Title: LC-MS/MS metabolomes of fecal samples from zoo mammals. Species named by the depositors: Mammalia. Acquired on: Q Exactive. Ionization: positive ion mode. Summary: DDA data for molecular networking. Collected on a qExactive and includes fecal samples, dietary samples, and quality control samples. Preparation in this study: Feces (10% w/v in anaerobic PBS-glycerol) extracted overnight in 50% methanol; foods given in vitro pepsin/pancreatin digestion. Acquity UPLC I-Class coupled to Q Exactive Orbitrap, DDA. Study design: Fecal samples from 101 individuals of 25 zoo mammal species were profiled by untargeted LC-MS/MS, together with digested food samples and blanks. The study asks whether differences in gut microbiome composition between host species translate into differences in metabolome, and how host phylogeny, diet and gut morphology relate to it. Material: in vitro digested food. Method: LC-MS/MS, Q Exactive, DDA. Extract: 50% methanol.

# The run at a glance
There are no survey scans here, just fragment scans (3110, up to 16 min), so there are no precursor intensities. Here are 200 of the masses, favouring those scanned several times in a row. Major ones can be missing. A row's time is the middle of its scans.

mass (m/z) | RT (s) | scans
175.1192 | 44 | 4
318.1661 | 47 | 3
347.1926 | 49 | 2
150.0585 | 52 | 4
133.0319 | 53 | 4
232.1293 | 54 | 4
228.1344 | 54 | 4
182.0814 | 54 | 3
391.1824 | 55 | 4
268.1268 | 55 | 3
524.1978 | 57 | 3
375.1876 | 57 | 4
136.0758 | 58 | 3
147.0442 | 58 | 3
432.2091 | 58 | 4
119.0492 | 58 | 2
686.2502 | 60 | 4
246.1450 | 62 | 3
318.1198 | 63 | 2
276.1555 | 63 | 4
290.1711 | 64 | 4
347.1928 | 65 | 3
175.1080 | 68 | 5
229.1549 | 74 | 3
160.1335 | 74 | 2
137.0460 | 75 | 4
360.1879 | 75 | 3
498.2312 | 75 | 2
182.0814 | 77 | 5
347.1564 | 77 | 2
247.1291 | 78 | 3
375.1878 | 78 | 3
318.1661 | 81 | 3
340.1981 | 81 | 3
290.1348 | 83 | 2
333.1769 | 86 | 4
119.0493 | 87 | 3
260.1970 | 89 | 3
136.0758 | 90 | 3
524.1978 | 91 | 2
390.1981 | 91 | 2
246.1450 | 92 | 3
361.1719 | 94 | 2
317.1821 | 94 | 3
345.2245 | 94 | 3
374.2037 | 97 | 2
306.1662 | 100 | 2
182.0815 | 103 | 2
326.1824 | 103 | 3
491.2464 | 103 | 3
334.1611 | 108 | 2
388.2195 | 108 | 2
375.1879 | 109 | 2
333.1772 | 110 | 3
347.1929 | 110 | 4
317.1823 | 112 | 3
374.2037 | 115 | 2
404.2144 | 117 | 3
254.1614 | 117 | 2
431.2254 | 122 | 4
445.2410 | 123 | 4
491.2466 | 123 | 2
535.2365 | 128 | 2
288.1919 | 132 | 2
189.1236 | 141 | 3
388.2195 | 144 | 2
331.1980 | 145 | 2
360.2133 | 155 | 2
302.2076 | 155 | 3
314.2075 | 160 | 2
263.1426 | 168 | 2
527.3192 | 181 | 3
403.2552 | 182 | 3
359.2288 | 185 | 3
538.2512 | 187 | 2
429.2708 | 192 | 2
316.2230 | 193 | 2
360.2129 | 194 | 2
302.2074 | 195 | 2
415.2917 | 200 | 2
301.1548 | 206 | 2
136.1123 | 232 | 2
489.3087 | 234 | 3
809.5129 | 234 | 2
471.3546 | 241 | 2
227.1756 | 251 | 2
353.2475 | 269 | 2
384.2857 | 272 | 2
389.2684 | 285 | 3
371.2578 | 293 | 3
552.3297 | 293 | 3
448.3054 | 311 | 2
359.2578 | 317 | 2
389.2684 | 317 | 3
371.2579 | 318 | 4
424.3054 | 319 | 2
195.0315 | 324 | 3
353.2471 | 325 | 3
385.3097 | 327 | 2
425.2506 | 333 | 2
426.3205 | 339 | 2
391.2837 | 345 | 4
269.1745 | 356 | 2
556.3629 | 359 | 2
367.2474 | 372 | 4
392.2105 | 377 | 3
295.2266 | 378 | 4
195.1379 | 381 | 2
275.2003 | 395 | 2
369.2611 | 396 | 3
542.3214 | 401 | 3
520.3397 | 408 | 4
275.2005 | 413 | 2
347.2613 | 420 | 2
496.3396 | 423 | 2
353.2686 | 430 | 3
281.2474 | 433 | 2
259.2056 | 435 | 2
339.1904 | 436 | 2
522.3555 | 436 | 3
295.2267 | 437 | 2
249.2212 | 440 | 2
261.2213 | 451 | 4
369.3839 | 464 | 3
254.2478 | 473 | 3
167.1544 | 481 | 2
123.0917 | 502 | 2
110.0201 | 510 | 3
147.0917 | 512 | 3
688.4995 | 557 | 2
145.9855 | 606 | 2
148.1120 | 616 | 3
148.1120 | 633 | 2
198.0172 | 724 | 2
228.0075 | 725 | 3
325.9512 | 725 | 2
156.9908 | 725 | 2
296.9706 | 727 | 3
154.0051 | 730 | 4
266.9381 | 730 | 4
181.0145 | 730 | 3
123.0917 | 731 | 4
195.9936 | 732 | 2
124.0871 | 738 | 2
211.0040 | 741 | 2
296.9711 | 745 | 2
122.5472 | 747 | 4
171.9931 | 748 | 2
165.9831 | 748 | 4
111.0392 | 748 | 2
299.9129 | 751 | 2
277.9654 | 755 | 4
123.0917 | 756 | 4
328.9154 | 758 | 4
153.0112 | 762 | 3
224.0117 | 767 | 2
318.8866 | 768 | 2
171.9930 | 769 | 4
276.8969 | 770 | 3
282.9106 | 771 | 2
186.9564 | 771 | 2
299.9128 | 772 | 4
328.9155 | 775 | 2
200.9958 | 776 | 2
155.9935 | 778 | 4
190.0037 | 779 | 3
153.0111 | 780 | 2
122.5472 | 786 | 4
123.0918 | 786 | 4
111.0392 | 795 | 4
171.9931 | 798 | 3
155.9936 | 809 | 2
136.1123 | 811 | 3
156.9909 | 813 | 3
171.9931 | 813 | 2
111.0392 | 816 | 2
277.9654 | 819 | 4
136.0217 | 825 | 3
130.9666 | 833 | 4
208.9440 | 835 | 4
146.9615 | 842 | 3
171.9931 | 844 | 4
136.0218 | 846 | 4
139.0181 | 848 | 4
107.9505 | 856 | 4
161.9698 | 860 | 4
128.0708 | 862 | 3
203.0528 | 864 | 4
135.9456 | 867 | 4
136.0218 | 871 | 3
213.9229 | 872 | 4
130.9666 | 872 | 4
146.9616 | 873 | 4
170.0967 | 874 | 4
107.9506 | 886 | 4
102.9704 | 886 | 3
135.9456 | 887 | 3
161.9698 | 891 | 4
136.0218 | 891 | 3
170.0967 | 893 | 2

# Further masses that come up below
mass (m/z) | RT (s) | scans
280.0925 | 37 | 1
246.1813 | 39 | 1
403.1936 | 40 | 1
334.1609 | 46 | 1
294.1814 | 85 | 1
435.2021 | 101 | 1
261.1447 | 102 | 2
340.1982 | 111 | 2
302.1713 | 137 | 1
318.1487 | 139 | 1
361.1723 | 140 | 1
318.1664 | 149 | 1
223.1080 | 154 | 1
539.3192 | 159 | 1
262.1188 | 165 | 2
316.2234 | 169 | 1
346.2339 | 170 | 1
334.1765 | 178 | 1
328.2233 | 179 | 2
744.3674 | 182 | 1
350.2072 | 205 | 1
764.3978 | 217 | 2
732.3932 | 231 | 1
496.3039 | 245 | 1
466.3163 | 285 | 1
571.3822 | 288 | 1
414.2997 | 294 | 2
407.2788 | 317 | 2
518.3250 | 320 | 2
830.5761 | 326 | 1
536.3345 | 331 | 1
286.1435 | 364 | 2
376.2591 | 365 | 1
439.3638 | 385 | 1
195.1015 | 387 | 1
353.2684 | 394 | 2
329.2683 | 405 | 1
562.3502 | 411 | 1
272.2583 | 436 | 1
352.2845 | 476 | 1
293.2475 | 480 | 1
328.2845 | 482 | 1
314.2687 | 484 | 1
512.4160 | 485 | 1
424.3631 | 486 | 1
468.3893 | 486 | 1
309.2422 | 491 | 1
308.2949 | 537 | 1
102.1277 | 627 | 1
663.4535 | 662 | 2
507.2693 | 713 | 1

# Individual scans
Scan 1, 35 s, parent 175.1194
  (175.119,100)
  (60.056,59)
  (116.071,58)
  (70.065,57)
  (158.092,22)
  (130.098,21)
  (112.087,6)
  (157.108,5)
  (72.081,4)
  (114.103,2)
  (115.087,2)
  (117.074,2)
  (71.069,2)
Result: C6H14N4O2, seen as [M+H]+. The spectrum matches Arginine, N(CCCC(N)C(=O)O)C(=N)N (MSI level 2).
Assigned peaks:
m/z 70.065 C4H8N+ (loss of C2H7N3O2)
m/z 72.081 C4H10N+ (loss of C2H5N3O2)
m/z 112.087 C5H10N3+ (loss of CH5NO2)
m/z 114.103 C5H12N3+ (loss of CH3NO2)
m/z 115.087 C5H11N2O+ (loss of CH4N2O)
m/z 116.071 C5H10NO2+ from *CCCC(N)C(=O)O
m/z 130.098 C5H12N3O+ (loss of CH3NO)
m/z 157.108 C6H13N4O+ (loss of H2O)
m/z 158.092 C6H12N3O2+ (loss of NH3)
m/z 175.119 C6H15N4O2+ (precursor)

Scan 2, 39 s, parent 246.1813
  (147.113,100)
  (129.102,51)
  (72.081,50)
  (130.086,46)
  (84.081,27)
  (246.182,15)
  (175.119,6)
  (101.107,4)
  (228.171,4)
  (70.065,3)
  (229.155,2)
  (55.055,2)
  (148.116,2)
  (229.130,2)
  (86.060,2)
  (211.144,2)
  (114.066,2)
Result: [M+H]+ of C11H23N3O3; a weak lead is Valyllysine, CC(C)C(N)C(=O)NC(CCCCN)C(=O)O or something close to it.
Assigned peaks:
m/z 72.081 C4H10N+ (loss of C7H14N2O3)
m/z 84.081 C5H10N+ (loss of C6H14N2O3)
m/z 101.107 C5H13N2+ (loss of C6H11NO3)
m/z 129.102 C6H13N2O+ (loss of C5H11NO2)
m/z 130.086 C6H12NO2+ (loss of C5H12N2O)
m/z 147.113 C6H15N2O2+ (loss of C5H9NO)
m/z 246.182 C11H24N3O3+ (precursor)

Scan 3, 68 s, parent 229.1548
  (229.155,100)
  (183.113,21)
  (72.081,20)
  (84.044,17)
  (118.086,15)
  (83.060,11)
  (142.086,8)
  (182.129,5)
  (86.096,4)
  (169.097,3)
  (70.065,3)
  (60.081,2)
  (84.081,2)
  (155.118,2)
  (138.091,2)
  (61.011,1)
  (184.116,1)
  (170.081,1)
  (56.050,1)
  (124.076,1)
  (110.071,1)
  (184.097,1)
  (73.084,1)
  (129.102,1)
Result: [M]+ of C11H21N2O3, probably Tmap, CC(C(=O)N1CCCC1C(=O)[O-])[N+](C)(C)C.
Chance of each structure for C11H20N2O3 [M]+:
0.70 Tmap, CC(C(=O)N1CCCC1C(=O)[O-])[N+](C)(C)C
0.30 other
Assigned peaks:
m/z 56.050 C3H6N+ (loss of C8H15NO3)
m/z 60.081 C3H10N+ protonated trimethylamine
m/z 70.065 C4H8N+ pyrrolinium (proline/pyrrolidine immonium)
m/z 72.081 C4H10N+ (loss of C7H11NO3)
m/z 83.060 C4H7N2+ (loss of C7H14O3)
m/z 84.044 C4H6NO+ (loss of C7H15NO2)
m/z 84.081 C5H10N+ (loss of C6H11NO3)
m/z 86.096 C5H12N+ (loss of C6H9NO3)
m/z 118.086 C5H12NO2+ (loss of C6H9NO)
m/z 124.076 C7H10NO+ (loss of C4H11NO2)
m/z 138.091 C8H12NO+ (loss of C3H9NO2)
m/z 142.086 C7H12NO2+ (loss of C4H9NO)
m/z 155.118 C8H15N2O+ (loss of C3H6O2)
m/z 169.097 C8H13N2O2+ (loss of C3H8O)
m/z 170.081 C8H12NO3+ (loss of C3H9N)
m/z 183.113 C9H15N2O2+ (loss of C2H6O)
m/z 229.155 C11H21N2O3+ (precursor)

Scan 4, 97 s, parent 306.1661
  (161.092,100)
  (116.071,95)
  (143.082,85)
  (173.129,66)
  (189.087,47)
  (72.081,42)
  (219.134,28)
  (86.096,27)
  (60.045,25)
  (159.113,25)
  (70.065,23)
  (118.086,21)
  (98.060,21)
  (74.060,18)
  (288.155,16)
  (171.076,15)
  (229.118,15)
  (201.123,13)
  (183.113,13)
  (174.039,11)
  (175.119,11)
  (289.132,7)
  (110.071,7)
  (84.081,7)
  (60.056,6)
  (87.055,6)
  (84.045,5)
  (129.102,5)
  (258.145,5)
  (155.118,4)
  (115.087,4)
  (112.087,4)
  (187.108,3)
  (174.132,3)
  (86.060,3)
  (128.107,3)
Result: [M+H]+ of C12H23N3O6; a weak lead is Ser-Thr-Val, CC(C)C(NC(=O)C(NC(=O)C(N)CO)C(C)O)C(=O)O or something close to it.
Chance of each structure for C12H23N3O6 [M+H]+:
0.36 Ser-Thr-Val, CC(C)C(NC(=O)C(NC(=O)C(N)CO)C(C)O)C(=O)O
0.64 other
Assigned peaks:
m/z 60.045 C2H6NO+
m/z 70.065 C4H8N+
m/z 72.081 C4H10N+
m/z 74.060 C3H8NO+
m/z 84.045 C4H6NO+
m/z 84.081 C5H10N+
m/z 86.096 C5H12N+
m/z 87.055 C3H7N2O+
m/z 98.060 C5H8NO+
m/z 110.071 C5H8N3+ (loss of C7H16O6)
m/z 116.071 C5H10NO2+ (loss of C7H14N2O4)
m/z 118.086 C5H12NO2+ (loss of C7H12N2O4)
m/z 129.102 C6H13N2O+ (loss of C6H11NO5)
m/z 143.082 C6H11N2O2+ (loss of C6H13NO4)
m/z 155.118 C8H15N2O+ (loss of C4H9NO5)
m/z 159.113 C7H15N2O2+ (loss of C5H9NO4)
m/z 161.092 C6H13N2O3+ (loss of C6H11NO3)
m/z 171.076 C7H11N2O3+ (loss of C5H13NO3)
m/z 173.129 C8H17N2O2+ (loss of C4H7NO4)
m/z 183.113 C9H15N2O2+ (loss of C3H9NO4)
m/z 189.087 C7H13N2O4+ (loss of C5H11NO2)
m/z 201.123 C9H17N2O3+ (loss of C3H7NO3)
m/z 219.134 C9H19N2O4+ (loss of C3H5NO2)
m/z 229.118 C10H17N2O4+ (loss of C2H7NO2)
m/z 258.145 C11H20N3O4+ (loss of CH4O2)
m/z 288.155 C12H22N3O5+ (loss of H2O)

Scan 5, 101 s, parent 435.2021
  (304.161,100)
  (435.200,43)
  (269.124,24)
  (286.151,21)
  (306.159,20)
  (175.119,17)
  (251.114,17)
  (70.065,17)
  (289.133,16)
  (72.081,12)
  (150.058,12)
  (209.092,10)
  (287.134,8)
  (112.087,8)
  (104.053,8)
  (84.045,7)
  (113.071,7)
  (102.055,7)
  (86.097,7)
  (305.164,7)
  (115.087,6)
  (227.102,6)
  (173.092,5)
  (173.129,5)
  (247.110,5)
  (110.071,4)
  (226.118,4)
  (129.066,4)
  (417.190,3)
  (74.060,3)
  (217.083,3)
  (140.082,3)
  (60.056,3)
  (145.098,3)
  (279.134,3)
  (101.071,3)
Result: [M+H]+ of C16H30N6O6S; a weak lead is Glu-Arg-Met, CSCCC(NC(=O)C(CCCN=C(N)N)NC(=O)C(N)CCC(=O)O)C(=O)O or something close to it.
Assigned peaks:
m/z 70.065 C4H8N+
m/z 72.081 C4H10N+
m/z 84.045 C4H6NO+
m/z 86.097 C5H12N+
m/z 102.055 C4H8NO2+
m/z 104.053 C4H10NS+
m/z 110.071 C5H8N3+
m/z 112.087 C5H10N3+
m/z 113.071 C5H9N2O+
m/z 115.087 C5H11N2O+
m/z 150.058 C5H12NO2S+
m/z 173.092 C7H13N2O3+
m/z 173.129 C8H17N2O2+
m/z 175.119 C6H15N4O2+
m/z 209.092 C10H13N2O3+
m/z 227.102 C10H15N2O4+
m/z 247.110 C10H19N2O3S+ (loss of C6H12N4O3)
m/z 251.114 C11H15N4O3+
m/z 269.124 C11H17N4O4+ (loss of C5H14N2O2S)
m/z 286.151 C11H20N5O4+ (loss of C5H11NO2S)
m/z 287.134 C11H19N4O5+ (loss of C5H12N2OS)
m/z 289.133 C11H21N4O3S+ (loss of C5H10N2O3)
m/z 304.161 C11H22N5O5+ (loss of C5H9NOS)
m/z 306.159 C11H24N5O3S+ (loss of C5H7NO3)
m/z 435.200 C16H31N6O6S+ (precursor)

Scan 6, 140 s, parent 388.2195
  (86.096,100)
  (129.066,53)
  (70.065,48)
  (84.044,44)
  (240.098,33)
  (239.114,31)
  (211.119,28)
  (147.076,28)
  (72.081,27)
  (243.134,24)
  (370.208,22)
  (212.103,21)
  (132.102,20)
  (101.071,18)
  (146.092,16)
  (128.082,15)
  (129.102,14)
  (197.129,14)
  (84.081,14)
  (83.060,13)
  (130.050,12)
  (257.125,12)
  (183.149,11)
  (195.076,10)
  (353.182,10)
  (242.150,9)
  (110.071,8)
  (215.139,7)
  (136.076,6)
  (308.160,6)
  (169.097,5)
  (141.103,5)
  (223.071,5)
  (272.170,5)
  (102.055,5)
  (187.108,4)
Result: [M+H]+ of C16H29N5O6; a weak lead is Gln-Gln-Leu, CC(C)CC(NC(=O)C(CCC(N)=O)NC(=O)C(N)CCC(N)=O)C(=O)O or something close to it. Likely class: Polypeptides.
Chance of each structure for C16H29N5O6 [M+H]+:
0.43 Gln-Gln-Leu, CC(C)CC(NC(=O)C(CCC(N)=O)NC(=O)C(N)CCC(N)=O)C(=O)O
0.10 Gln-Gln-Ile, CCC(C)C(NC(=O)C(CCC(N)=O)NC(=O)C(N)CCC(N)=O)C(=O)O
0.47 other
Assigned peaks:
m/z 70.065 C4H8N+
m/z 72.081 C4H10N+
m/z 83.060 C4H7N2+
m/z 84.044 C4H6NO+
m/z 84.081 C5H10N+
m/z 86.096 C5H12N+
m/z 101.071 C4H9N2O+
m/z 102.055 C4H8NO2+
m/z 110.071 C5H8N3+
m/z 128.082 C5H10N3O+
m/z 129.066 C5H9N2O2+
m/z 129.102 C6H13N2O+
m/z 130.050 C5H8NO3+
m/z 132.102 C6H14NO2+
m/z 136.076 C8H10NO+
m/z 141.103 C7H13N2O+
m/z 146.092 C5H12N3O2+
m/z 147.076 C5H11N2O3+
m/z 169.097 C8H13N2O2+
m/z 183.149 C10H19N2O+
m/z 195.076 C9H11N2O3+ (loss of C7H19N3O3)
m/z 197.129 C10H17N2O2+ (loss of C6H13N3O4)
m/z 211.119 C9H15N4O2+ (loss of C7H15NO4)
m/z 212.103 C9H14N3O3+ (loss of C7H16N2O3)
m/z 215.139 C10H19N2O3+ (loss of C6H11N3O3)
m/z 239.114 C10H15N4O3+ (loss of C6H15NO3)
m/z 240.098 C10H14N3O4+ (loss of C6H16N2O2)
m/z 242.150 C11H20N3O3+ (loss of C5H10N2O3)
m/z 243.134 C11H19N2O4+ (loss of C5H11N3O2)
m/z 257.125 C10H17N4O4+ (loss of C6H13NO2)
m/z 308.160 C15H22N3O4+
m/z 353.182 C16H25N4O5+ (loss of H2O + NH3)
m/z 370.208 C16H28N5O5+ (loss of H2O)

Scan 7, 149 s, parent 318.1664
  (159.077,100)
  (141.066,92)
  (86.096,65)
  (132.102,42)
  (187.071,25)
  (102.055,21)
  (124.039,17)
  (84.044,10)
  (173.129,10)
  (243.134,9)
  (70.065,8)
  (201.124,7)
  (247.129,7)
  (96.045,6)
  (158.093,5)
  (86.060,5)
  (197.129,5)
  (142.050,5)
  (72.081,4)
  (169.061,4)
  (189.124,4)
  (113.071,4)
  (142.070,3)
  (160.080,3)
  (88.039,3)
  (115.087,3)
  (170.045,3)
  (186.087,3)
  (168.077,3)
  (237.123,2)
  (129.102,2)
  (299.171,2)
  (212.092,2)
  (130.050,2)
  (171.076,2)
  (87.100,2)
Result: [M+H]+ of C13H23N3O6; a weak lead is Gly-Glu-Leu, CC(C)CC(NC(=O)C(CCC(=O)O)NC(=O)CN)C(=O)O or something close to it. Likely class: Carboxylic acids and derivatives.
Chance of each structure for C13H23N3O6 [M+H]+:
0.33 Gly-Glu-Leu, CC(C)CC(NC(=O)C(CCC(=O)O)NC(=O)CN)C(=O)O
0.09 Gly-Glu-Ile, CCC(C)C(NC(=O)C(CCC(=O)O)NC(=O)CN)C(=O)O
0.58 other
Assigned peaks:
m/z 70.065 C4H8N+
m/z 84.044 C4H6NO+
m/z 86.060 C4H8NO+
m/z 86.096 C5H12N+
m/z 96.045 C5H6NO+
m/z 102.055 C4H8NO2+
m/z 124.039 C6H6NO2+ (loss of C7H18N2O4)
m/z 132.102 C6H14NO2+ (loss of C7H10N2O4)
m/z 141.066 C6H9N2O2+ (loss of C7H15NO4)
m/z 142.050 C6H8NO3+ (loss of C7H16N2O3)
m/z 158.093 C6H12N3O2+ (loss of C7H12O4)
m/z 159.077 C6H11N2O3+ (loss of C7H13NO3)
m/z 173.129 C8H17N2O2+ (loss of C5H7NO4)
m/z 187.071 C7H11N2O4+ (loss of C6H13NO2)
m/z 197.129 C10H17N2O2+ (loss of C3H7NO4)
m/z 201.124 C9H17N2O3+ (loss of C4H7NO3)
m/z 243.134 C11H19N2O4+ (loss of C2H5NO2)
m/z 247.129 C10H19N2O5+ (loss of C3H5NO)

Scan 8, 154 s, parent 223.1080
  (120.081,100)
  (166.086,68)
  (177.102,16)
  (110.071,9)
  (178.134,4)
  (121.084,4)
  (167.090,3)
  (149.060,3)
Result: Putatively Glycyl-L-phenylalanine (C11H14N2O3, [M+H]+): NCC(=O)NC(Cc1ccccc1)C(=O)O. (Carboxylic acids and derivatives).
Assigned peaks:
m/z 120.081 C8H10N+ phenylalanine immonium
m/z 149.060 C9H9O2+ from *C(Cc1ccccc1)C(=O)O
m/z 166.086 C9H12NO2+ from *NC(Cc1ccccc1)C(=O)O
m/z 177.102 C10H13N2O+ (loss of CH2O2)

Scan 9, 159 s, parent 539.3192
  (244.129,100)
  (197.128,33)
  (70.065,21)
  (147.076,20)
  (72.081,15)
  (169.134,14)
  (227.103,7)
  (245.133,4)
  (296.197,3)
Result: [M+H]+ of C25H42N6O7; a weak lead is CC(C)C(N)C(=O)N1CCCC1C(=O)NC(C(=O)N1CCCC1C(=O)NC(CCC(N)=O)C(=O)O)C(C)C or something close to it. Likely class: Carboxylic acids and derivatives.
Assigned peaks:
m/z 70.065 C4H8N+
m/z 72.081 C4H10N+
m/z 147.076 C5H11N2O3+
m/z 169.134 C9H17N2O+
m/z 197.128 C10H17N2O2+
m/z 227.103 C10H15N2O4+
m/z 244.129 C10H18N3O4+

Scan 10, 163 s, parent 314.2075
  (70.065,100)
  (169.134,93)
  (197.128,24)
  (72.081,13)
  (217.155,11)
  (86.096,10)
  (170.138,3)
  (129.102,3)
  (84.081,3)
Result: [M+H]+ of C15H27N3O4; probably Pro-Val-Val, CC(C)C(NC(=O)C(NC(=O)C1CCCN1)C(C)C)C(=O)O or a near isomer.
Assigned peaks:
m/z 70.065 C4H8N+
m/z 72.081 C4H10N+
m/z 86.096 C5H12N+
m/z 169.134 C9H17N2O+ (loss of C6H11NO3)
m/z 197.128 C10H17N2O2+ (loss of C5H11NO2)
m/z 217.155 C10H21N2O3+ (loss of C5H7NO)

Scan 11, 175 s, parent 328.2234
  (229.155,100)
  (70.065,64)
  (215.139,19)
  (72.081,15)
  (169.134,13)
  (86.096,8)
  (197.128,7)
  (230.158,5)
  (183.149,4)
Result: [M+H]+ of C16H29N3O4; a weak lead is Diprotin B, CC(C)CC(NC(=O)C1CCCN1C(=O)C(N)C(C)C)C(=O)O or something close to it. Likely class: Carboxylic acids and derivatives.
Chance of each structure for C16H29N3O4 [M+H]+:
0.30 Diprotin B, CC(C)CC(NC(=O)C1CCCN1C(=O)C(N)C(C)C)C(=O)O
0.11 CCC(C)C(NC(=O)C1CCCN1C(=O)C(N)C(C)C)C(=O)O
0.59 other
Assigned peaks:
m/z 70.065 C4H8N+
m/z 72.081 C4H10N+
m/z 86.096 C5H12N+
m/z 169.134 C9H17N2O+ (loss of C7H13NO3)
m/z 183.149 C10H19N2O+ (loss of C6H11NO3)
m/z 197.128 C10H17N2O2+ (loss of C6H13NO2)
m/z 215.139 C10H19N2O3+ (loss of C6H11NO)
m/z 229.155 C11H21N2O3+ (loss of C5H9NO)

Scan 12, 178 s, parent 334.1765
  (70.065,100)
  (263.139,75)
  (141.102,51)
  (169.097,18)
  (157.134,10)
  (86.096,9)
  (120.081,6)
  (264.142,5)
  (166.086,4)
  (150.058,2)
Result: [M+H]+ of C17H23N3O4; probably Ala-Pro-Phe, CC(N)C(=O)N1CCCC1C(=O)NC(Cc1ccccc1)C(=O)O or a near isomer. Likely class: Polypeptides.
Assigned peaks:
m/z 70.065 C4H8N+
m/z 86.096 C5H12N+
m/z 120.081 C8H10N+
m/z 141.102 C7H13N2O+ (loss of C10H11NO3)
m/z 157.134 C8H17N2O+ (loss of C9H7NO3)
m/z 169.097 C8H13N2O2+ (loss of C9H11NO2)
m/z 263.139 C14H19N2O3+ (loss of C3H5NO)

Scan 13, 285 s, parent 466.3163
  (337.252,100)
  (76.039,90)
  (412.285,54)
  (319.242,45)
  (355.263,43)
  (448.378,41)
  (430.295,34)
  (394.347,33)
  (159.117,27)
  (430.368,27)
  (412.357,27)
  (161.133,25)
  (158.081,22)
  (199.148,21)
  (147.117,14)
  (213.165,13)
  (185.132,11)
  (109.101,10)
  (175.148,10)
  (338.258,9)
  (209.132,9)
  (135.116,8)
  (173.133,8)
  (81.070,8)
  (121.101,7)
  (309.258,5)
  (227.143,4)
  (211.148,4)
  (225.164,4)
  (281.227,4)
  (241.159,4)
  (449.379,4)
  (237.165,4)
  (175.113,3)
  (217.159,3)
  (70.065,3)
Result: [M+H]+ of C26H43NO6; best candidate, uncertain: glycohyocholic acid, CC(CCC(=O)NCC(=O)O)C1CCC2C3C(O)C(O)C4CC(O)CCC4(C)C3CCC12C.
Chance of each structure for C26H43NO6 [M+H]+:
0.66 glycohyocholic acid, CC(CCC(=O)NCC(=O)O)C1CCC2C3C(O)C(O)C4CC(O)CCC4(C)C3CCC12C
0.34 other
Assigned peaks:
m/z 76.039 C2H6NO2+
m/z 81.070 C6H9+
m/z 109.101 C8H13+
m/z 121.101 C9H13+
m/z 135.116 C10H15+
m/z 147.117 C11H15+
m/z 158.081 C7H12NO3+
m/z 159.117 C12H15+
m/z 161.133 C12H17+
m/z 173.133 C13H17+
m/z 175.148 C13H19+
m/z 185.132 C14H17+
m/z 199.148 C15H19+
m/z 209.132 C16H17+
m/z 211.148 C16H19+
m/z 213.165 C16H21+
m/z 227.143 C16H19O+
m/z 309.258 C23H33+
m/z 319.242 C24H31+
m/z 337.252 C24H33O+
m/z 355.263 C24H35O2+
m/z 412.285 C26H38NO3+ (loss of 3 H2O)
m/z 430.295 C26H40NO4+ (loss of 2 H2O)

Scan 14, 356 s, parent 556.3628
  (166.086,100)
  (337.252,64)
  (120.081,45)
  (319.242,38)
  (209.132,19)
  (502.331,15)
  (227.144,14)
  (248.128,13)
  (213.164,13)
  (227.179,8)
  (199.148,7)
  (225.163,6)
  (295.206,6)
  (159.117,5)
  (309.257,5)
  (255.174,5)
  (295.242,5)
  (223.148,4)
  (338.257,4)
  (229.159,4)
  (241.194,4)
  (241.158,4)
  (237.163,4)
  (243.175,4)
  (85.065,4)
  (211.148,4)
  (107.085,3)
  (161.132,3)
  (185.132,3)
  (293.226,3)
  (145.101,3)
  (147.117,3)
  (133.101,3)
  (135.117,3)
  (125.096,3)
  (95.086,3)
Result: Phe-CA, C33H49NO6, [M+H]+, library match (level 2). SMILES CC(CCC(=O)NC(Cc1ccccc1)C(=O)O)C1CCC2C3C(O)CC4CC(O)CCC4(C)C3CC(O)C12C.
Assigned peaks:
m/z 95.086 C7H11+
m/z 107.085 C8H11+
m/z 120.081 C8H10N+ phenylalanine immonium
m/z 133.101 C10H13+
m/z 145.101 C11H13+
m/z 147.117 C11H15+
m/z 159.117 C12H15+
m/z 161.132 C12H17+
m/z 166.086 C9H12NO2+ from *NC(Cc1ccccc1)C(=O)O
m/z 185.132 C14H17+
m/z 199.148 C15H19+
m/z 209.132 C16H17+
m/z 211.148 C16H19+
m/z 213.164 C16H21+
m/z 223.148 C17H19+
m/z 225.163 C17H21+
m/z 227.144 C16H19O+
m/z 227.179 C17H23+
m/z 229.159 C16H21O+
m/z 237.163 C18H21+
m/z 241.158 C17H21O+
m/z 241.194 C18H25+
m/z 248.128 C14H18NO3+ from *C(C)CCC(=O)NC(Cc1ccccc1)C(=O)O
m/z 255.174 C18H23O+
m/z 293.226 C22H29+
m/z 295.206 C21H27O+
m/z 295.242 C22H31+
m/z 309.257 C23H33+
m/z 319.242 C24H31+
m/z 337.252 C24H33O+
m/z 502.331 C33H44NO3+ (loss of 3 H2O)

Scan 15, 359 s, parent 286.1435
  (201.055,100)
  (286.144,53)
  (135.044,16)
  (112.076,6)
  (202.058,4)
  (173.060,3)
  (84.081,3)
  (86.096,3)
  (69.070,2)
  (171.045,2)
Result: [M+H]+, C17H19NO3, O=C(C=CC=Cc1ccc2c(c1)OCO2)N1CCCCC1, Piperine [level 2]. (Alkaloids and derivatives).
Assigned peaks:
m/z 69.070 C5H9+
m/z 84.081 C5H10N+ tetrahydropyridinium (piperidine type)
m/z 86.096 C5H12N+ from *N1CCCCC1
m/z 112.076 C6H10NO+ from *C(=O)N1CCCCC1
m/z 135.044 C8H7O2+ (loss of C9H13NO)
m/z 171.045 C11H7O2+ (loss of C6H13NO)
m/z 173.060 C11H9O2+ from *C=CC=Cc1ccc2c(c1)OCO2
m/z 201.055 C12H9O3+ from *C(=O)C=CC=Cc1ccc2c(c1)OCO2
m/z 286.144 C17H20NO3+ (precursor)

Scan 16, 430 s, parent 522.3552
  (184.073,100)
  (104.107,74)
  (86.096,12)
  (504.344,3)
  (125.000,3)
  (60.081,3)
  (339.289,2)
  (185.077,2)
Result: Fragments are those of a lysophosphatidylcholine. Mass fits LPC 18:1, C26H52NO7P, as [M+H]+.
Assigned peaks:
m/z 86.096 C5H12N+
m/z 104.107 C5H14NO+
m/z 184.073 C5H15NO4P+

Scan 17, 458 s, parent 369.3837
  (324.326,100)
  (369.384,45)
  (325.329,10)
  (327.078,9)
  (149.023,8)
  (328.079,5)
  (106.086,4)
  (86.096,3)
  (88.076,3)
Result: [M+H]+ of C23H48N2O; probably Stearamidopropyl dimethylamine, CCCCCCCCCCCCCCCCCC(=O)NCCCN(C)C or a near isomer. Likely class: Fatty Acyls.
Assigned peaks:
m/z 324.326 C21H42NO+ (loss of C2H7N)
m/z 369.384 C23H49N2O+ (precursor)

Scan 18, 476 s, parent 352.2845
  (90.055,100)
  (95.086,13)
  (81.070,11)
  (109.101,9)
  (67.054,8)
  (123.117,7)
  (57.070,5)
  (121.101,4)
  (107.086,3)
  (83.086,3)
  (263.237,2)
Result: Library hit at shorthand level: FA 18:2 amide of alanine | C21H37NO3 | [M+H]+. The chain is known only by its carbons and double bonds.
Assigned peaks:
m/z 57.070 C4H9+
m/z 67.054 C5H7+
m/z 81.070 C6H9+
m/z 83.086 C6H11+
m/z 90.055 C3H8NO2+
m/z 95.086 C7H11+
m/z 107.086 C8H11+
m/z 109.101 C8H13+
m/z 121.101 C9H13+
m/z 123.117 C9H15+
m/z 263.237 C18H31O+ (loss of C3H7NO2)

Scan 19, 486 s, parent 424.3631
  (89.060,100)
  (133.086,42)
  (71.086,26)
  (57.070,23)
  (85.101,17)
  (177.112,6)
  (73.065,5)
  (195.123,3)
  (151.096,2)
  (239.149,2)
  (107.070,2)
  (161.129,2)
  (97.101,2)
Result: [M+NH4]+ of C22H46O6; a weak lead is Laureth-5, CCCCCCCCCCCCOCCOCCOCCOCCOCCO or something close to it. Likely class: Organooxygen compounds.
Assigned peaks:
m/z 57.070 C4H9+
m/z 71.086 C5H11+
m/z 73.065 C4H9O+
m/z 85.101 C6H13+

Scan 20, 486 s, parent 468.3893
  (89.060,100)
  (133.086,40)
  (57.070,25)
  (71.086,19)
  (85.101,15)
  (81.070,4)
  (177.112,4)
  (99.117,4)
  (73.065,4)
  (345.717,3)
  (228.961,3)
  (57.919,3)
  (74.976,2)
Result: [M+NH4]+ of C24H50O7; a weak lead is Hexaethylene glycol monododecyl ether, CCCCCCCCCCCCOCCOCCOCCOCCOCCOCCO or something close to it. Likely class: Organooxygen compounds.
Assigned peaks:
m/z 57.070 C4H9+
m/z 71.086 C5H11+
m/z 81.070 C6H9+
m/z 85.101 C6H13+

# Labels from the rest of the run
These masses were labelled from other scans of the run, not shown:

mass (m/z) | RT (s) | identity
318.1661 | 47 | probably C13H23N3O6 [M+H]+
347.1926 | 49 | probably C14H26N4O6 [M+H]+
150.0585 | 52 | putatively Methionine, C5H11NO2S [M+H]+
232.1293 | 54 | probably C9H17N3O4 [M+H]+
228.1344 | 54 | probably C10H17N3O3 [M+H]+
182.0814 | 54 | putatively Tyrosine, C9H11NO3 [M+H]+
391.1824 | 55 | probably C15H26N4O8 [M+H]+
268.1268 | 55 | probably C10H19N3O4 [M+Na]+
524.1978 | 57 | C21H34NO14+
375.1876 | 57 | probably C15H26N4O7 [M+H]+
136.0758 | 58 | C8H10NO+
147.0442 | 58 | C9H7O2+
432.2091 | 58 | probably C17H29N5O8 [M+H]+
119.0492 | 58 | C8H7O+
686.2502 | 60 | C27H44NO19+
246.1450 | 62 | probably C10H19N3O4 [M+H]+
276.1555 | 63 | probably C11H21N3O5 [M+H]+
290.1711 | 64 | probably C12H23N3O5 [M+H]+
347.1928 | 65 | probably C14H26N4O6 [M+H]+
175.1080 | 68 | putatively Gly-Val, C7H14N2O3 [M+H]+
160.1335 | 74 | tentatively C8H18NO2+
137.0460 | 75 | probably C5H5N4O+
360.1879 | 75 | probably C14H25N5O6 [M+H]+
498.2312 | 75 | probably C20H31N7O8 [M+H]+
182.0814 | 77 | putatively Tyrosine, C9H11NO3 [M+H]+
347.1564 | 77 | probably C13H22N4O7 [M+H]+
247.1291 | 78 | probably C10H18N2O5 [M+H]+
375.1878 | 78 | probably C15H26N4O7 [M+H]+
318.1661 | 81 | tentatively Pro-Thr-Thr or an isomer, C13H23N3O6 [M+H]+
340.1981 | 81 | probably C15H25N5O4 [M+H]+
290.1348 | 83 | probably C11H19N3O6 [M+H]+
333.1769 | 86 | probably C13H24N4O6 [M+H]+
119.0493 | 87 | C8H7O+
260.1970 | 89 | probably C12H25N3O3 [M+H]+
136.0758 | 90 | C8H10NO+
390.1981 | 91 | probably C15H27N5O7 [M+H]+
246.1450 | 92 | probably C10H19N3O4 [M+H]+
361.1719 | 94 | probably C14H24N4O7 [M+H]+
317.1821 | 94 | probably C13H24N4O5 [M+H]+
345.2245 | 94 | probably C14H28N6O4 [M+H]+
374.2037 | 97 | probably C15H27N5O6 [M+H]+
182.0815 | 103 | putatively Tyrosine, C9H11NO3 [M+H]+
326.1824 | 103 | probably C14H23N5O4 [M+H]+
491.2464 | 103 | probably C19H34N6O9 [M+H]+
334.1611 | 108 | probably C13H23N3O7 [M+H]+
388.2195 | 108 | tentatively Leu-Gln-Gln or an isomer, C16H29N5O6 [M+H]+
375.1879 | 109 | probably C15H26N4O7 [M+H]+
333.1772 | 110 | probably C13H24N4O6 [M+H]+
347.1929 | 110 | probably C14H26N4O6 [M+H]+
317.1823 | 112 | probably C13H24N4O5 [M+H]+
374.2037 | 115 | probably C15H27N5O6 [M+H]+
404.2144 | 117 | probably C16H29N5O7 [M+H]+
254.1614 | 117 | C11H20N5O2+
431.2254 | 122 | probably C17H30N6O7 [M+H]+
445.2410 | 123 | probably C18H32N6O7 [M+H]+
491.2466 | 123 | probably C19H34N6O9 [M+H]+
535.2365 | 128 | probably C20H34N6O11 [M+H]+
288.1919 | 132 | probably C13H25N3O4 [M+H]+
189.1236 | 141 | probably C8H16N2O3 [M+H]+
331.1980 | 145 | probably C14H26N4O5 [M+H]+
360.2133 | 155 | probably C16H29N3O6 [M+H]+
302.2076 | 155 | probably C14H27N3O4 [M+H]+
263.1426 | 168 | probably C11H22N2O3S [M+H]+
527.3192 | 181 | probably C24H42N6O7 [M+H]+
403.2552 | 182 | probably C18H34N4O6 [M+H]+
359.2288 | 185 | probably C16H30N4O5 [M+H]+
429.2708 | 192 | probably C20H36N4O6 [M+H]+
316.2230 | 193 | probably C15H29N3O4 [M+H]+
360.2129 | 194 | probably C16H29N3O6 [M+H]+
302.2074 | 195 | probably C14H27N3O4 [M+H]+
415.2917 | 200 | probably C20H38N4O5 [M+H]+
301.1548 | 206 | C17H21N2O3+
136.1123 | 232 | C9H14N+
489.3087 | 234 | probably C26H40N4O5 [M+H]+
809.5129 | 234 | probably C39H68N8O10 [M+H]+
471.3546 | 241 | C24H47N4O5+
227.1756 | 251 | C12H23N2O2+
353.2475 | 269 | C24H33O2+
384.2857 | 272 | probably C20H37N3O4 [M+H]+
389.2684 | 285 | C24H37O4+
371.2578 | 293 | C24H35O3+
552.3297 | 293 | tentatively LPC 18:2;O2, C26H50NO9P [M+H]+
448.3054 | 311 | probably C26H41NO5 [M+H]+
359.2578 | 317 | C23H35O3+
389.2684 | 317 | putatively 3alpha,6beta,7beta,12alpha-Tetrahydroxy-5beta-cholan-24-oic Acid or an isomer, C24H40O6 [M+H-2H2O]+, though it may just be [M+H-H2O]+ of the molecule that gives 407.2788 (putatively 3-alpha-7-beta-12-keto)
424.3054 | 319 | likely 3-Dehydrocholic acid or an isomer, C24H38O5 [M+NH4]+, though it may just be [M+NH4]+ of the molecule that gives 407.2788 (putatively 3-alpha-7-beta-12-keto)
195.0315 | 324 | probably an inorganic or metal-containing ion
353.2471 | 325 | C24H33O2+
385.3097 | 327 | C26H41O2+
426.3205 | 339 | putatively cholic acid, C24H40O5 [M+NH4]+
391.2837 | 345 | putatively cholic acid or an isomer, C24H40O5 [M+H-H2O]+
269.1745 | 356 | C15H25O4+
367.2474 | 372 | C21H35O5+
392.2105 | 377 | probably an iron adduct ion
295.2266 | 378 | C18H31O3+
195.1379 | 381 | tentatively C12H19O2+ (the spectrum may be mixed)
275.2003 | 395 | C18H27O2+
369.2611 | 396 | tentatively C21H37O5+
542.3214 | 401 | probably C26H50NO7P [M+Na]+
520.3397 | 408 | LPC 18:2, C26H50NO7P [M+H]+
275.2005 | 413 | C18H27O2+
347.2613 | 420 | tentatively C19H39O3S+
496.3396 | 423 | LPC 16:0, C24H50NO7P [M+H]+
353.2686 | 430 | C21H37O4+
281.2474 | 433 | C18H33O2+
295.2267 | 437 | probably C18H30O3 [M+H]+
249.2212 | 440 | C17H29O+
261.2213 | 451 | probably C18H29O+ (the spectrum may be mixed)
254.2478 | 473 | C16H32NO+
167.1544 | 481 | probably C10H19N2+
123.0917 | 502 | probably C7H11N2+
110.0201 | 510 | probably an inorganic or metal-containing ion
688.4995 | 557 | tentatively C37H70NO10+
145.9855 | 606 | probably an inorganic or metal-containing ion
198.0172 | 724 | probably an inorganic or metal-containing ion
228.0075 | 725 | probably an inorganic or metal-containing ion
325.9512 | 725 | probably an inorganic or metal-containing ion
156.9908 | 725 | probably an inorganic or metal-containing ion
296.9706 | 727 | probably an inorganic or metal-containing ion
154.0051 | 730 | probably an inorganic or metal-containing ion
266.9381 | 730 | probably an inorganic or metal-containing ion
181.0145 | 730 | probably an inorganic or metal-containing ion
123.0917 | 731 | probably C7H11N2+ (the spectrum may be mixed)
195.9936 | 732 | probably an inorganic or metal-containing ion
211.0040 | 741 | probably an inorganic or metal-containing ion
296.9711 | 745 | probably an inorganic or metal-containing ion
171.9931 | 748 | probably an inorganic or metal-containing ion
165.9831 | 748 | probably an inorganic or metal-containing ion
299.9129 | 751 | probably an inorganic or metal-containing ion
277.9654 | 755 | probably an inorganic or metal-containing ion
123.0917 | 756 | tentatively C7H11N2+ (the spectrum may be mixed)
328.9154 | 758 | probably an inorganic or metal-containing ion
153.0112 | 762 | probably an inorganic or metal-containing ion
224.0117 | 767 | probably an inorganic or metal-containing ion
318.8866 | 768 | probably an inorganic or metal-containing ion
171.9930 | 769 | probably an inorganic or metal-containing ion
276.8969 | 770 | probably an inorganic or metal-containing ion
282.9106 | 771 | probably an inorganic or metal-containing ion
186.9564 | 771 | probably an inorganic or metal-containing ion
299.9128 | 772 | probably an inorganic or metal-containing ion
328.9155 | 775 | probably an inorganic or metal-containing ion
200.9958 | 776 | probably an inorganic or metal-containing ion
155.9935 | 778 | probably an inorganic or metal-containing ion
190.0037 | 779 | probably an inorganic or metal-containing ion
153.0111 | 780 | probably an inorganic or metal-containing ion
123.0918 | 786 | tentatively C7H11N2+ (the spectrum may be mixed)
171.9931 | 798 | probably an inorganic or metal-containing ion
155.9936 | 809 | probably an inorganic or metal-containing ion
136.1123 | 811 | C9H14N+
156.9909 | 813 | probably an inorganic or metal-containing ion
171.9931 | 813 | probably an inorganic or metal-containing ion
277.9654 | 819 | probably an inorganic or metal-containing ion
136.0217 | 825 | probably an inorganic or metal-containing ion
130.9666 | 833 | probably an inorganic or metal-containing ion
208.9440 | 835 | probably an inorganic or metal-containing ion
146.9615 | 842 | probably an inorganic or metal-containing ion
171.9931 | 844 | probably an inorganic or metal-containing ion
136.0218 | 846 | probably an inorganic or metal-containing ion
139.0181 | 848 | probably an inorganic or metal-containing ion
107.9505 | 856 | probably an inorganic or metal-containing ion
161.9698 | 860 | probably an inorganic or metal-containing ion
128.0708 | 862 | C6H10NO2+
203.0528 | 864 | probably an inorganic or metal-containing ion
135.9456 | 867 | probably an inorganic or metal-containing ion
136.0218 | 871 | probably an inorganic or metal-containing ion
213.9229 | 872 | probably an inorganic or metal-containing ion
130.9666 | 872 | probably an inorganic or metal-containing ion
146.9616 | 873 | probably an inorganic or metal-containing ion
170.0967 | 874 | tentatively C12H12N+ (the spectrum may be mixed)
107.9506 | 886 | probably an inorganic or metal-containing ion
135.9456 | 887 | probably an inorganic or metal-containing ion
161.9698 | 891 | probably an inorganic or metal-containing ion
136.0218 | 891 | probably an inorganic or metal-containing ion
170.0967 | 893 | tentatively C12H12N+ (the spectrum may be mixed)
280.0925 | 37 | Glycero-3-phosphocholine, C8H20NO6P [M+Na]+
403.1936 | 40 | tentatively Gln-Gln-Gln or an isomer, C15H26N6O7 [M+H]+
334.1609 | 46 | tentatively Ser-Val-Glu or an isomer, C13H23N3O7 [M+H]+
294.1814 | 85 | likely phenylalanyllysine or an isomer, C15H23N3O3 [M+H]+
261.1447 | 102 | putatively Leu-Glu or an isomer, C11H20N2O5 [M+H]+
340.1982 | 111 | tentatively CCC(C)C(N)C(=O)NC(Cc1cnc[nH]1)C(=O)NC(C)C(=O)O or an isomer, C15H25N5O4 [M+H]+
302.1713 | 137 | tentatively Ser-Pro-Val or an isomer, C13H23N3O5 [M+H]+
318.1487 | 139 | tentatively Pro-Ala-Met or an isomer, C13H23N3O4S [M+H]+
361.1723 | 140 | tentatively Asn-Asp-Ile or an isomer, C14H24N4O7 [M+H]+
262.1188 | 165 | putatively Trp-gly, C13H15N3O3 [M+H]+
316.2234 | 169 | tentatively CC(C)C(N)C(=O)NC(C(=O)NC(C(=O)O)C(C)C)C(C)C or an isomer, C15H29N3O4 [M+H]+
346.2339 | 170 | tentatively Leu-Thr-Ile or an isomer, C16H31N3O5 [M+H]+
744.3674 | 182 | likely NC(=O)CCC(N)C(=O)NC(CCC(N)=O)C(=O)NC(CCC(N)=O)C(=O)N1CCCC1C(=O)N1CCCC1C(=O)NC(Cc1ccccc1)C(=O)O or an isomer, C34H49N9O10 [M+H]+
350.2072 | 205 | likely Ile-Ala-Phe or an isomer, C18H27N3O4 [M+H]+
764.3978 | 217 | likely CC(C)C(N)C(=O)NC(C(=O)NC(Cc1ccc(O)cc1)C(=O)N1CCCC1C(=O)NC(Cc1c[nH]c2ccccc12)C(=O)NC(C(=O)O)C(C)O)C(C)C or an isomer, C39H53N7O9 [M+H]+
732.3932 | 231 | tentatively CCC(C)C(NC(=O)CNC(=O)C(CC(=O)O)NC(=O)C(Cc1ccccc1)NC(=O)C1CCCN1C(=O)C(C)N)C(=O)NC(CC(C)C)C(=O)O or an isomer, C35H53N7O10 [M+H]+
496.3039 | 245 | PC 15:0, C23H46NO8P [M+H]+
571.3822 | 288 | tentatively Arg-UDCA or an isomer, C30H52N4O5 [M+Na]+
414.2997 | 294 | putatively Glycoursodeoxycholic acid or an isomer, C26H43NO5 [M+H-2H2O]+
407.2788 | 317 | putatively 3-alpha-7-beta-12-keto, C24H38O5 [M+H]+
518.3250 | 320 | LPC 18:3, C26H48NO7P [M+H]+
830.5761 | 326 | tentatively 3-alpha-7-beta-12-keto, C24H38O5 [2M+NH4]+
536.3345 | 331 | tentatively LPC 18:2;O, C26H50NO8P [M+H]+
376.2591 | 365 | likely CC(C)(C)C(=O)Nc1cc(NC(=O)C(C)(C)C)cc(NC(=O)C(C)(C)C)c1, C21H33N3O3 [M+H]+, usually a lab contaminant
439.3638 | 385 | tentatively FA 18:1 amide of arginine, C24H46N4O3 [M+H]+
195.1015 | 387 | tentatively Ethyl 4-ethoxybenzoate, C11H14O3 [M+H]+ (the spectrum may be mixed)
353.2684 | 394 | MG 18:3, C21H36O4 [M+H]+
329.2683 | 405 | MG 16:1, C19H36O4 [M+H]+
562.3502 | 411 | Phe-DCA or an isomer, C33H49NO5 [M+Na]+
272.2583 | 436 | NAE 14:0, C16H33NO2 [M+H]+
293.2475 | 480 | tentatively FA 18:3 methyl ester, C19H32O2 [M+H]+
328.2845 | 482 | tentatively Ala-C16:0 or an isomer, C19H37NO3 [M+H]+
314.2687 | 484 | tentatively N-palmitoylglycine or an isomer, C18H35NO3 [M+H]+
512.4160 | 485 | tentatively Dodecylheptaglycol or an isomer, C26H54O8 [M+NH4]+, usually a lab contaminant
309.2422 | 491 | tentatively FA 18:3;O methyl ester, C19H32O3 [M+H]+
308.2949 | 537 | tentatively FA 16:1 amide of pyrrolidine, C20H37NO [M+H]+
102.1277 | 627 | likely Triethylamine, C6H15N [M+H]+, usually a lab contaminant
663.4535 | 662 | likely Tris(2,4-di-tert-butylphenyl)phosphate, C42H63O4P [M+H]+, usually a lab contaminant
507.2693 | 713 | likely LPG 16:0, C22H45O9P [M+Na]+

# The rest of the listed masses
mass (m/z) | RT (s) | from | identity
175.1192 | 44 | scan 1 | putatively Arginine, C6H14N4O2 [M+H]+
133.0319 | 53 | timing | probably [M+H-NH3]+ of the molecule that gives 150.0585 (putatively Methionine)
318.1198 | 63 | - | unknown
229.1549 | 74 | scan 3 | likely Tmap, C11H21N2O3 [M]+
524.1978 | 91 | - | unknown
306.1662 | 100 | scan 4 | tentatively Ser-Thr-Val or an isomer, C12H23N3O6 [M+H]+
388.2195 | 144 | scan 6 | tentatively Gln-Gln-Leu or an isomer, C16H29N5O6 [M+H]+
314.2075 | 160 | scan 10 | likely Pro-Val-Val or an isomer, C15H27N3O4 [M+H]+
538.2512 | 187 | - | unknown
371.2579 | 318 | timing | probably [M+H-2H2O]+ of the molecule that gives 407.2788 (putatively 3-alpha-7-beta-12-keto)
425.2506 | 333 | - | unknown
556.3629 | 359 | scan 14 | putatively Phe-CA, C33H49NO6 [M+H]+
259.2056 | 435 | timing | probably [M+H-2H2O]+ of the molecule that gives 295.2267 (C18H30O3)
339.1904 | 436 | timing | probably [M+2Na-H]+ of the molecule that gives 295.2267 (C18H30O3)
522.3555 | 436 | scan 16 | LPC 18:1, C26H52NO7P [M+H]+
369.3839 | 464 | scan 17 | likely Stearamidopropyl dimethylamine or an isomer, C23H48N2O [M+H]+, usually a lab contaminant
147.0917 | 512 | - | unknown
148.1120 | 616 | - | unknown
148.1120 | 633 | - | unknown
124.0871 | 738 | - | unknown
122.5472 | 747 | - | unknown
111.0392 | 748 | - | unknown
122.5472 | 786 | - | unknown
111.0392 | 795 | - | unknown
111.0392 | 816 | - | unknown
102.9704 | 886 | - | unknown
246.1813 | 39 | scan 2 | tentatively Valyllysine or an isomer, C11H23N3O3 [M+H]+
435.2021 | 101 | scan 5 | tentatively Glu-Arg-Met or an isomer, C16H30N6O6S [M+H]+
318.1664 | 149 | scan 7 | tentatively Gly-Glu-Leu or an isomer, C13H23N3O6 [M+H]+
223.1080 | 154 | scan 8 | putatively Glycyl-L-phenylalanine, C11H14N2O3 [M+H]+
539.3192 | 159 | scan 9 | tentatively CC(C)C(N)C(=O)N1CCCC1C(=O)NC(C(=O)N1CCCC1C(=O)NC(CCC(N)=O)C(=O)O)C(C)C or an isomer, C25H42N6O7 [M+H]+
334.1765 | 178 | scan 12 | likely Ala-Pro-Phe or an isomer, C17H23N3O4 [M+H]+
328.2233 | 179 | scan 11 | tentatively Diprotin B or an isomer, C16H29N3O4 [M+H]+
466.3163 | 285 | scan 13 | tentatively glycohyocholic acid, C26H43NO6 [M+H]+
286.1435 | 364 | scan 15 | putatively Piperine, C17H19NO3 [M+H]+
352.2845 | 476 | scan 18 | putatively FA 18:2 amide of alanine, C21H37NO3 [M+H]+
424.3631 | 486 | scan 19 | tentatively Laureth-5 or an isomer, C22H46O6 [M+NH4]+, usually a lab contaminant
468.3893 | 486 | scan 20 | tentatively Hexaethylene glycol monododecyl ether or an isomer, C24H50O7 [M+NH4]+, usually a lab contaminant

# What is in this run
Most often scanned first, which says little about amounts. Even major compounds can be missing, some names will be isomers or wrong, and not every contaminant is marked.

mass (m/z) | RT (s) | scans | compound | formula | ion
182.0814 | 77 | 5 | putatively Tyrosine | C9H11NO3 | [M+H]+
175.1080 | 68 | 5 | putatively Gly-Val | C7H14N2O3 | [M+H]+
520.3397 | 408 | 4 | LPC 18:2 | C26H50NO7P | [M+H]+
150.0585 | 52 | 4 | putatively Methionine | C5H11NO2S | [M+H]+
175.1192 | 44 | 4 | putatively Arginine | C6H14N4O2 | [M+H]+
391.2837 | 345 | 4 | putatively cholic acid or an isomer | C24H40O5 | [M+H-H2O]+
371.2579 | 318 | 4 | putatively 3-alpha-7-beta-12-keto | C24H38O5 | probably [M+H-2H2O]+
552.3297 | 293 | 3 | tentatively LPC 18:2;O2 | C26H50NO9P | [M+H]+
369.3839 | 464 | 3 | likely Stearamidopropyl dimethylamine or an isomer, usually a lab contaminant | C23H48N2O | [M+H]+
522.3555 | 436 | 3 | LPC 18:1 | C26H52NO7P | [M+H]+
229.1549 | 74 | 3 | likely Tmap | C11H21N2O3 | [M]+
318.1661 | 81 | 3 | tentatively Pro-Thr-Thr or an isomer | C13H23N3O6 | [M+H]+
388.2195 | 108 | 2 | tentatively Leu-Gln-Gln or an isomer | C16H29N5O6 | [M+H]+
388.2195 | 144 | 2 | tentatively Gln-Gln-Leu or an isomer | C16H29N5O6 | [M+H]+
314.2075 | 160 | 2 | likely Pro-Val-Val or an isomer | C15H27N3O4 | [M+H]+
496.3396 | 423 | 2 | LPC 16:0 | C24H50NO7P | [M+H]+
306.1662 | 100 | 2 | tentatively Ser-Thr-Val or an isomer | C12H23N3O6 | [M+H]+
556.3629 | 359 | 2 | putatively Phe-CA | C33H49NO6 | [M+H]+
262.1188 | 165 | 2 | putatively Trp-gly | C13H15N3O3 | [M+H]+
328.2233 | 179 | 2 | tentatively Diprotin B or an isomer | C16H29N3O4 | [M+H]+
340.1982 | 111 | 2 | tentatively CCC(C)C(N)C(=O)NC(Cc1cnc[nH]1)C(=O)NC(C)C(=O)O or an isomer | C15H25N5O4 | [M+H]+
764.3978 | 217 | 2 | likely CC(C)C(N)C(=O)NC(C(=O)NC(Cc1ccc(O)cc1)C(=O)N1CCCC1C(=O)NC(Cc1c[nH]c2ccccc12)C(=O)NC(C(=O)O)C(C)O)C(C)C or an isomer | C39H53N7O9 | [M+H]+
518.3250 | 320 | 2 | LPC 18:3 | C26H48NO7P | [M+H]+
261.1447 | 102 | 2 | putatively Leu-Glu or an isomer | C11H20N2O5 | [M+H]+
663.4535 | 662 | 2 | likely Tris(2,4-di-tert-butylphenyl)phosphate, usually a lab contaminant | C42H63O4P | [M+H]+
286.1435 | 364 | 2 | putatively Piperine | C17H19NO3 | [M+H]+
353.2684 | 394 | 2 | MG 18:3 | C21H36O4 | [M+H]+
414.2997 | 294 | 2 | putatively Glycoursodeoxycholic acid or an isomer | C26H43NO5 | [M+H-2H2O]+
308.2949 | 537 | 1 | tentatively FA 16:1 amide of pyrrolidine | C20H37NO | [M+H]+
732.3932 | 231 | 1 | tentatively CCC(C)C(NC(=O)CNC(=O)C(CC(=O)O)NC(=O)C(Cc1ccccc1)NC(=O)C1CCCN1C(=O)C(C)N)C(=O)NC(CC(C)C)C(=O)O or an isomer | C35H53N7O10 | [M+H]+
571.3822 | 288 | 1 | tentatively Arg-UDCA or an isomer | C30H52N4O5 | [M+Na]+
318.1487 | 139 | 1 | tentatively Pro-Ala-Met or an isomer | C13H23N3O4S | [M+H]+
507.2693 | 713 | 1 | likely LPG 16:0 | C22H45O9P | [M+Na]+
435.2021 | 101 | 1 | tentatively Glu-Arg-Met or an isomer | C16H30N6O6S | [M+H]+
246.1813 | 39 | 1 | tentatively Valyllysine or an isomer | C11H23N3O3 | [M+H]+
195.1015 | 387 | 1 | tentatively Ethyl 4-ethoxybenzoate (the spectrum may be mixed) | C11H14O3 | [M+H]+
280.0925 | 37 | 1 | Glycero-3-phosphocholine | C8H20NO6P | [M+Na]+
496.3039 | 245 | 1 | PC 15:0 | C23H46NO8P | [M+H]+
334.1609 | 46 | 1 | tentatively Ser-Val-Glu or an isomer | C13H23N3O7 | [M+H]+
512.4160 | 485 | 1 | tentatively Dodecylheptaglycol or an isomer, usually a lab contaminant | C26H54O8 | [M+NH4]+
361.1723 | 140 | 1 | tentatively Asn-Asp-Ile or an isomer | C14H24N4O7 | [M+H]+
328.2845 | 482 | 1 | tentatively Ala-C16:0 or an isomer | C19H37NO3 | [M+H]+
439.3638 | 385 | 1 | tentatively FA 18:1 amide of arginine | C24H46N4O3 | [M+H]+
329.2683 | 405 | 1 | MG 16:1 | C19H36O4 | [M+H]+
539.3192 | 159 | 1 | tentatively CC(C)C(N)C(=O)N1CCCC1C(=O)NC(C(=O)N1CCCC1C(=O)NC(CCC(N)=O)C(=O)O)C(C)C or an isomer | C25H42N6O7 | [M+H]+
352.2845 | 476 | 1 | putatively FA 18:2 amide of alanine | C21H37NO3 | [M+H]+
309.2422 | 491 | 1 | tentatively FA 18:3;O methyl ester | C19H32O3 | [M+H]+
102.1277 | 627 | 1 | likely Triethylamine, usually a lab contaminant | C6H15N | [M+H]+
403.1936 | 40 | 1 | tentatively Gln-Gln-Gln or an isomer | C15H26N6O7 | [M+H]+
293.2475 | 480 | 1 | tentatively FA 18:3 methyl ester | C19H32O2 | [M+H]+
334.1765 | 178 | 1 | likely Ala-Pro-Phe or an isomer | C17H23N3O4 | [M+H]+
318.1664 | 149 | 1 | tentatively Gly-Glu-Leu or an isomer | C13H23N3O6 | [M+H]+
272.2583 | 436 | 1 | NAE 14:0 | C16H33NO2 | [M+H]+
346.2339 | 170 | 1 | tentatively Leu-Thr-Ile or an isomer | C16H31N3O5 | [M+H]+
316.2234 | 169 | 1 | tentatively CC(C)C(N)C(=O)NC(C(=O)NC(C(=O)O)C(C)C)C(C)C or an isomer | C15H29N3O4 | [M+H]+
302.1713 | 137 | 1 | tentatively Ser-Pro-Val or an isomer | C13H23N3O5 | [M+H]+
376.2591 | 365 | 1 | likely CC(C)(C)C(=O)Nc1cc(NC(=O)C(C)(C)C)cc(NC(=O)C(C)(C)C)c1, usually a lab contaminant | C21H33N3O3 | [M+H]+
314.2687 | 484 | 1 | tentatively N-palmitoylglycine or an isomer | C18H35NO3 | [M+H]+
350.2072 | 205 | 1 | likely Ile-Ala-Phe or an isomer | C18H27N3O4 | [M+H]+
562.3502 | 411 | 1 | Phe-DCA or an isomer | C33H49NO5 | [M+Na]+
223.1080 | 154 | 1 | putatively Glycyl-L-phenylalanine | C11H14N2O3 | [M+H]+
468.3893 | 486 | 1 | tentatively Hexaethylene glycol monododecyl ether or an isomer, usually a lab contaminant | C24H50O7 | [M+NH4]+
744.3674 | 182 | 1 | likely NC(=O)CCC(N)C(=O)NC(CCC(N)=O)C(=O)NC(CCC(N)=O)C(=O)N1CCCC1C(=O)N1CCCC1C(=O)NC(Cc1ccccc1)C(=O)O or an isomer | C34H49N9O10 | [M+H]+
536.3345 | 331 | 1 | tentatively LPC 18:2;O | C26H50NO8P | [M+H]+
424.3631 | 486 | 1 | tentatively Laureth-5 or an isomer, usually a lab contaminant | C22H46O6 | [M+NH4]+
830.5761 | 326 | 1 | tentatively 3-alpha-7-beta-12-keto | C24H38O5 | [2M+NH4]+
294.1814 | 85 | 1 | likely phenylalanyllysine or an isomer | C15H23N3O3 | [M+H]+
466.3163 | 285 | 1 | tentatively glycohyocholic acid | C26H43NO6 | [M+H]+